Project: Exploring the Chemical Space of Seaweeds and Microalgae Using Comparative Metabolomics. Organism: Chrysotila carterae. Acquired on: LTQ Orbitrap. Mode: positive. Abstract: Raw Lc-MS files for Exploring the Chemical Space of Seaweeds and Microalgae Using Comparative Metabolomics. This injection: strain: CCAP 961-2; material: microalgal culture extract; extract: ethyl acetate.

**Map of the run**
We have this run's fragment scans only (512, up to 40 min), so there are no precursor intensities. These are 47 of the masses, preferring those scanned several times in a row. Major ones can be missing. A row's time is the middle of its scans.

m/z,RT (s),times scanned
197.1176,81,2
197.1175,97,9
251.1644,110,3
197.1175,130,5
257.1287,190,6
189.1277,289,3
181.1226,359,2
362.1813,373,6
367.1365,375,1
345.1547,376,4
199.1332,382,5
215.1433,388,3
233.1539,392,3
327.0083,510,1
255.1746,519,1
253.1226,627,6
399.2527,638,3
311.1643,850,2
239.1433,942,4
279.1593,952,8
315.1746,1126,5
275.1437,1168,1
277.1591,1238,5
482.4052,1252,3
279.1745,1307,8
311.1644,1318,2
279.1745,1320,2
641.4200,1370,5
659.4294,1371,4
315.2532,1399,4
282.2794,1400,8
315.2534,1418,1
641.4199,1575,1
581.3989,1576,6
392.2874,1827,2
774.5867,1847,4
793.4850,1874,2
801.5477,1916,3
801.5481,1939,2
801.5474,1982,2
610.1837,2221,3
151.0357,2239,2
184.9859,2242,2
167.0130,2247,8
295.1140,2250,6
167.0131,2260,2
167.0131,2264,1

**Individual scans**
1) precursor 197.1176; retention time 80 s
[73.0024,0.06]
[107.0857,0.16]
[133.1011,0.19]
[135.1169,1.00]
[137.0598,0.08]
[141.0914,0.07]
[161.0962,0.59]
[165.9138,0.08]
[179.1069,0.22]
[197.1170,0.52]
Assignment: Level 3: C11H16O3 | [M+H]+ | Loliolide or isomer | CC1(C)CC(O)CC2(C)OC(=O)C=C12. Belongs to Organoheterocyclic compounds > Benzofurans.
Peaks: m/z 107.0857 C8H11+ (loss of C3H6O3); m/z 133.1011 C10H13+ (loss of CH2O2 + H2O); m/z 135.1169 C10H15+ (loss of CH2O3); m/z 137.0598 C8H9O2+ (loss of C3H8O); m/z 161.0962 C11H13O+ (loss of 2 H2O); m/z 179.1069 C11H15O2+ (loss of H2O); m/z 197.1170 precursor

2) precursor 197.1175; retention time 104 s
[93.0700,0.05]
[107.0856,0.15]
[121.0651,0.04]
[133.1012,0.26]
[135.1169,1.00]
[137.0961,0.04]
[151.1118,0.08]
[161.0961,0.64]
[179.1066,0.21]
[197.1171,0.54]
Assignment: [M+H]+ of C11H16O3. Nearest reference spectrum Loliolide, CC1(C)CC(O)CC2(C)OC(=O)C=C12; the fit is partial, so an isomer is as likely. Belongs to Benzofurans.
Peaks: m/z 93.0700 C7H9+; m/z 107.0856 C8H11+ (loss of C3H6O3); m/z 121.0651 C8H9O+ (loss of C3H8O2); m/z 133.1012 C10H13+ (loss of CH2O2 + H2O); m/z 135.1169 C10H15+ (loss of CH2O3); m/z 137.0961 C9H13O+ (loss of C2H4O2); m/z 151.1118 C10H15O+ (loss of CH2O2); m/z 161.0961 C11H13O+ (loss of 2 H2O); m/z 179.1066 C11H15O2+ (loss of H2O); m/z 197.1171 precursor

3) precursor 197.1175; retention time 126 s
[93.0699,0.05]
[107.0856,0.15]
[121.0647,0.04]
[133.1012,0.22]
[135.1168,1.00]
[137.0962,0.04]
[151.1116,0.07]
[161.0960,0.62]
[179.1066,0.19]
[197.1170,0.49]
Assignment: [M+H]+, C11H16O3, CC1(C)CC(O)CC2(C)OC(=O)C=C12, Loliolide [level 2]. Compound class: Organoheterocyclic compounds > Benzofurans.
Peaks: m/z 93.0699 C7H9+; m/z 107.0856 C8H11+ (loss of C3H6O3); m/z 121.0647 C8H9O+ (loss of C3H8O2); m/z 133.1012 C10H13+ (loss of CH2O2 + H2O); m/z 135.1168 C10H15+ (loss of CH2O3); m/z 137.0962 C9H13O+ (loss of C2H4O2); m/z 151.1116 C10H15O+ (loss of CH2O2); m/z 161.0960 C11H13O+ (loss of 2 H2O); m/z 179.1066 C11H15O2+ (loss of H2O); m/z 197.1170 precursor

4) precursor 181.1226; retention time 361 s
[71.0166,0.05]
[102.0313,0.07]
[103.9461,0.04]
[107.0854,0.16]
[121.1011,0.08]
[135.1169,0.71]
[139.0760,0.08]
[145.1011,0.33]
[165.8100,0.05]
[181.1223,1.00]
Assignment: [M+H]+ of C11H16O2; best candidate, uncertain: Dihydroactinidiolide, CC1(C)CCCC2(C)OC(=O)C=C12.
Peaks: m/z 107.0854 C8H11+ (loss of C3H6O2); m/z 121.1011 C9H13+ (loss of C2H4O2); m/z 135.1169 C10H15+ (loss of CH2O2); m/z 139.0760 C8H11O2+ (loss of C3H6); m/z 145.1011 C11H13+ (loss of 2 H2O); m/z 181.1223 precursor
Chance of each structure for C11H16O2 [M+H]+: Dihydroactinidiolide, CC1(C)CCCC2(C)OC(=O)C=C12 (52%); 3,4-dimethyl-1-oxaspiro[4.5]dec-3-en-2-one, CC1=C(C)C2(CCCCC2)OC1=O (12%); 3,6,6-trimethyl-4,5,7,7a-tetrahydro-1-benzofuran-2-one, CC1=C2CCC(C)(C)CC2OC1=O (9%); none of these (27%)

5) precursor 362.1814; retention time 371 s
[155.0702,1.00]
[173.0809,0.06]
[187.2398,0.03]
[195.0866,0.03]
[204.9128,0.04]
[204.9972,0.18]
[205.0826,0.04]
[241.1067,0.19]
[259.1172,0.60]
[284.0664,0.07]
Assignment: C16H28NO8+; most likely C16H24O8 as [M+NH4]+. No structure assigned.
Peaks: m/z 155.0702 C8H11O3+; m/z 173.0809 C8H13O4+; m/z 204.9972 C6H5O8+; m/z 241.1067 C12H17O5+; m/z 259.1172 C12H19O6+
Chance of each structure for C16H24O8 [M+NH4]+: CC1CC(=O)OC(C)CC(=O)OC(C)CC(=O)OC(C)CC(=O)O1 (45%); none of these (55%)

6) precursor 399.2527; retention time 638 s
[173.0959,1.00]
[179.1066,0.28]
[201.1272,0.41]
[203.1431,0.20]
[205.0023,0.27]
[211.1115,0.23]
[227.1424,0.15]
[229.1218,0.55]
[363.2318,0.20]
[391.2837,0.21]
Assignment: C25H35O4+; most likely C25H34O4 as [M+H]+. No structure assigned. Likely class: Prenol lipids.
Peaks: m/z 173.0959 C12H13O+; m/z 179.1066 C11H15O2+; m/z 201.1272 C14H17O+; m/z 203.1431 C14H19O+; m/z 211.1115 C15H15O+; m/z 227.1424 C16H19O+; m/z 229.1218 C15H17O2+; m/z 363.2318 C25H31O2+ (loss of 2 H2O)
Chance of each structure for C25H34O4 [M+H]+: CC(C=O)=CC=CC=C(C)C=CC=C(C)C(O)=CC(=O)C1(C)CC(O)CC1(C)C (18%); Apo-12a(2)-fucoxanthinal, CC(C=O)=CC=CC=C(C)C=CC=C(C)C(=O)CC12OC1(C)CC(O)CC2(C)C (14%); none of these (68%)

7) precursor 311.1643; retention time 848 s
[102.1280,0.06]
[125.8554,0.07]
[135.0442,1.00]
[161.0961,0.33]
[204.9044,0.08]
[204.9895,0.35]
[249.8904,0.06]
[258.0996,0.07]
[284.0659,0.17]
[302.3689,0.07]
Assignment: Tentatively Avobenzone, COc1ccc(C(=O)CC(=O)c2ccc(C(C)(C)C)cc2)cc1 or a related isomer (C20H22O3, [M+H]+). Likely class: Linear 1,3-diarylpropanoids. A better scan would help confirm this.
Peaks: m/z 135.0442 C8H7O2+; m/z 161.0961 C11H13O+
Chance of each structure for C20H22O3 [M+H]+: Avobenzone, COc1ccc(C(=O)CC(=O)c2ccc(C(C)(C)C)cc2)cc1 (39%); none of these (61%)

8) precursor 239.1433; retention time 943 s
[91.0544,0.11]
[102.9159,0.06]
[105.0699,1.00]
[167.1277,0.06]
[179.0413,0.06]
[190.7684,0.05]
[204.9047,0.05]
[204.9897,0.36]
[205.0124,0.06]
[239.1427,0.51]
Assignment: C17H19O+; most likely C17H18O as [M+H]+. No structure assigned. A better scan would help confirm this.
Peaks: m/z 91.0544 C7H7+; m/z 105.0699 C8H9+; m/z 239.1427 precursor

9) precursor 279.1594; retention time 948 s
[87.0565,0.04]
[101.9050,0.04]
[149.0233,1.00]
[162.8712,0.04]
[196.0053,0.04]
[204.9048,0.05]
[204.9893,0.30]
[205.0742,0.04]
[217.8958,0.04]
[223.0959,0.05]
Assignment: C16H23O4+; most likely C16H22O4 as [M+H]+. No structure assigned. Likely class: Benzene and substituted derivatives.
Peaks: m/z 149.0233 C8H5O3+; m/z 223.0959 C12H15O4+ (loss of C4H8)
Chance of each structure for C16H22O4 [M+H]+: Diisobutyl phthalate, CC(C)COC(=O)c1ccccc1C(=O)OCC(C)C (18%); Dibutyl phthalate, CCCCOC(=O)c1ccccc1C(=O)OCCCC (4%); Octyl hydrogen phthalate, CCCCCCCCOC(=O)c1ccccc1C(=O)O (4%); none of these (74%)

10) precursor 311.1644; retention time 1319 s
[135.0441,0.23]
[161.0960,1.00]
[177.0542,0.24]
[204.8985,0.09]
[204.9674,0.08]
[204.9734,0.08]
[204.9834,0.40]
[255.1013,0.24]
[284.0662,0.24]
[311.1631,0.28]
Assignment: [M+H]+ of C20H22O3; best candidate, uncertain: Avobenzone, COc1ccc(C(=O)CC(=O)c2ccc(C(C)(C)C)cc2)cc1. Likely class: Linear 1,3-diarylpropanoids.
Peaks: m/z 135.0441 C8H7O2+; m/z 161.0960 C11H13O+; m/z 177.0542 C10H9O3+; m/z 255.1013 C16H15O3+ (loss of C4H8); m/z 311.1631 precursor
Chance of each structure for C20H22O3 [M+H]+: Avobenzone, COc1ccc(C(=O)CC(=O)c2ccc(C(C)(C)C)cc2)cc1 (61%); COc1ccc(C(O)=CC(=O)c2ccc(C(C)(C)C)cc2)cc1 (3%); none of these (36%)

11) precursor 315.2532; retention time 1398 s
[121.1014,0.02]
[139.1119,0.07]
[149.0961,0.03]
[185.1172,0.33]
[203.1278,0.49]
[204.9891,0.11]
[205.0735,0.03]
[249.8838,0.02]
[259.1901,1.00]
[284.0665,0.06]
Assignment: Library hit: Dibutyl sebacate; C18H34O4; [M+H]+; CCCCOC(=O)CCCCCCCCC(=O)OCCCC. Class: Lipids and lipid-like molecules / Fatty Acyls.
Peaks: m/z 121.1014 C9H13+; m/z 139.1119 C9H15O+; m/z 149.0961 C10H13O+; m/z 185.1172 C10H17O3+; m/z 203.1278 C10H19O4+; m/z 259.1901 C14H27O4+ (loss of C4H8)

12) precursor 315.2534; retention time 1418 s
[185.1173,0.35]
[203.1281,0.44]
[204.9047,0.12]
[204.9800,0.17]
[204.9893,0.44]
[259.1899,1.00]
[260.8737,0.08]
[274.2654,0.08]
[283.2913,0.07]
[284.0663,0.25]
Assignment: Tentatively Dibutyl sebacate, CCCCOC(=O)CCCCCCCCC(=O)OCCCC or a related isomer (C18H34O4, [M+H]+). Likely class: Fatty Acyls. A better scan would help confirm this.
Peaks: m/z 185.1173 C10H17O3+; m/z 203.1281 C10H19O4+; m/z 259.1899 C14H27O4+ (loss of C4H8)
Chance of each structure for C18H34O4 [M+H]+: Dibutyl sebacate, CCCCOC(=O)CCCCCCCCC(=O)OCCCC (35%); none of these (65%)

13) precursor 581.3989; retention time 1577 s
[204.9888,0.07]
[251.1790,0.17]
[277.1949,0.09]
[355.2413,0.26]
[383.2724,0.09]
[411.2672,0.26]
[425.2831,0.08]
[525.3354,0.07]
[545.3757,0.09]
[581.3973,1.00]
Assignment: C40H53O3+; most likely C40H52O3 as [M+H]+. No structure assigned. Likely class: Prenol lipids.
Peaks: m/z 251.1790 C19H23+; m/z 277.1949 C21H25+; m/z 355.2413 C27H31+; m/z 383.2724 C29H35+; m/z 411.2672 C30H35O+; m/z 425.2831 C31H37O+; m/z 525.3354 C36H45O3+ (loss of C4H8); m/z 581.3973 precursor

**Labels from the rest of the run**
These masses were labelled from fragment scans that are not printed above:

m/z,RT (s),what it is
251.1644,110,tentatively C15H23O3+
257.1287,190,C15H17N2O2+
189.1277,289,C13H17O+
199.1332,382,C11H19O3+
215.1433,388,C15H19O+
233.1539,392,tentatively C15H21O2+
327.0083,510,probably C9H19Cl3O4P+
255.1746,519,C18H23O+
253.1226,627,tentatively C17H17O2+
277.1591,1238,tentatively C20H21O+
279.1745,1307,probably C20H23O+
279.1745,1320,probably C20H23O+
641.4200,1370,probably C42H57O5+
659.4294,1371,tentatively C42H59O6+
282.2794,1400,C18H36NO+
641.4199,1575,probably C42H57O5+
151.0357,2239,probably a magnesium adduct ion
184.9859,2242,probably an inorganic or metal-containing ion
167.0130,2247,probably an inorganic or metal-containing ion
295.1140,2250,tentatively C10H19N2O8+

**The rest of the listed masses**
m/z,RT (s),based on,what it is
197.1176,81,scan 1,"tentatively Loliolide or an isomer, C11H16O3 [M+H]+"
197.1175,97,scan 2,"tentatively Loliolide or an isomer, C11H16O3 [M+H]+"
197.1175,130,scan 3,"putatively Loliolide, C11H16O3 [M+H]+"
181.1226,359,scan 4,"tentatively Dihydroactinidiolide, C11H16O2 [M+H]+"
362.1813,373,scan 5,probably C16H24O8 [M+NH4]+
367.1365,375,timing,probably [M+Na]+ of the molecule that gives 362.1813 (C16H24O8)
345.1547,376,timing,probably [M+H]+ of the molecule that gives 362.1813 (C16H24O8)
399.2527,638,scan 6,probably C25H34O4 [M+H]+
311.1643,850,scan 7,"tentatively Avobenzone or an isomer, C20H22O3 [M+H]+"
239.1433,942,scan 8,probably C17H18O [M+H]+
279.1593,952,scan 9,probably C16H22O4 [M+H]+
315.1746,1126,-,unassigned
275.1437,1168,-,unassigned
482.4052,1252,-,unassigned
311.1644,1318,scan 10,"tentatively Avobenzone, C20H22O3 [M+H]+"
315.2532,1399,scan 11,"putatively Dibutyl sebacate, C18H34O4 [M+H]+, usually a lab contaminant"
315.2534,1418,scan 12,"tentatively Dibutyl sebacate or an isomer, C18H34O4 [M+H]+, usually a lab contaminant"
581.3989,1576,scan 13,probably C40H52O3 [M+H]+
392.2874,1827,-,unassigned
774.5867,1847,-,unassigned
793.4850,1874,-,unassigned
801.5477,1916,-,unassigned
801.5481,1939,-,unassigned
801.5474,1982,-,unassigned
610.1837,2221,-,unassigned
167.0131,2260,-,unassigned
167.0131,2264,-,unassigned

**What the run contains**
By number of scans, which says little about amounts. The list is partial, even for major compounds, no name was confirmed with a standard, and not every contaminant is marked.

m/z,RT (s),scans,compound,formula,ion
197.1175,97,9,tentatively Loliolide or an isomer,C11H16O3,[M+H]+
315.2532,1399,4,"putatively Dibutyl sebacate, usually a lab contaminant",C18H34O4,[M+H]+
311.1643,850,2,tentatively Avobenzone or an isomer,C20H22O3,[M+H]+
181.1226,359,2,tentatively Dihydroactinidiolide,C11H16O2,[M+H]+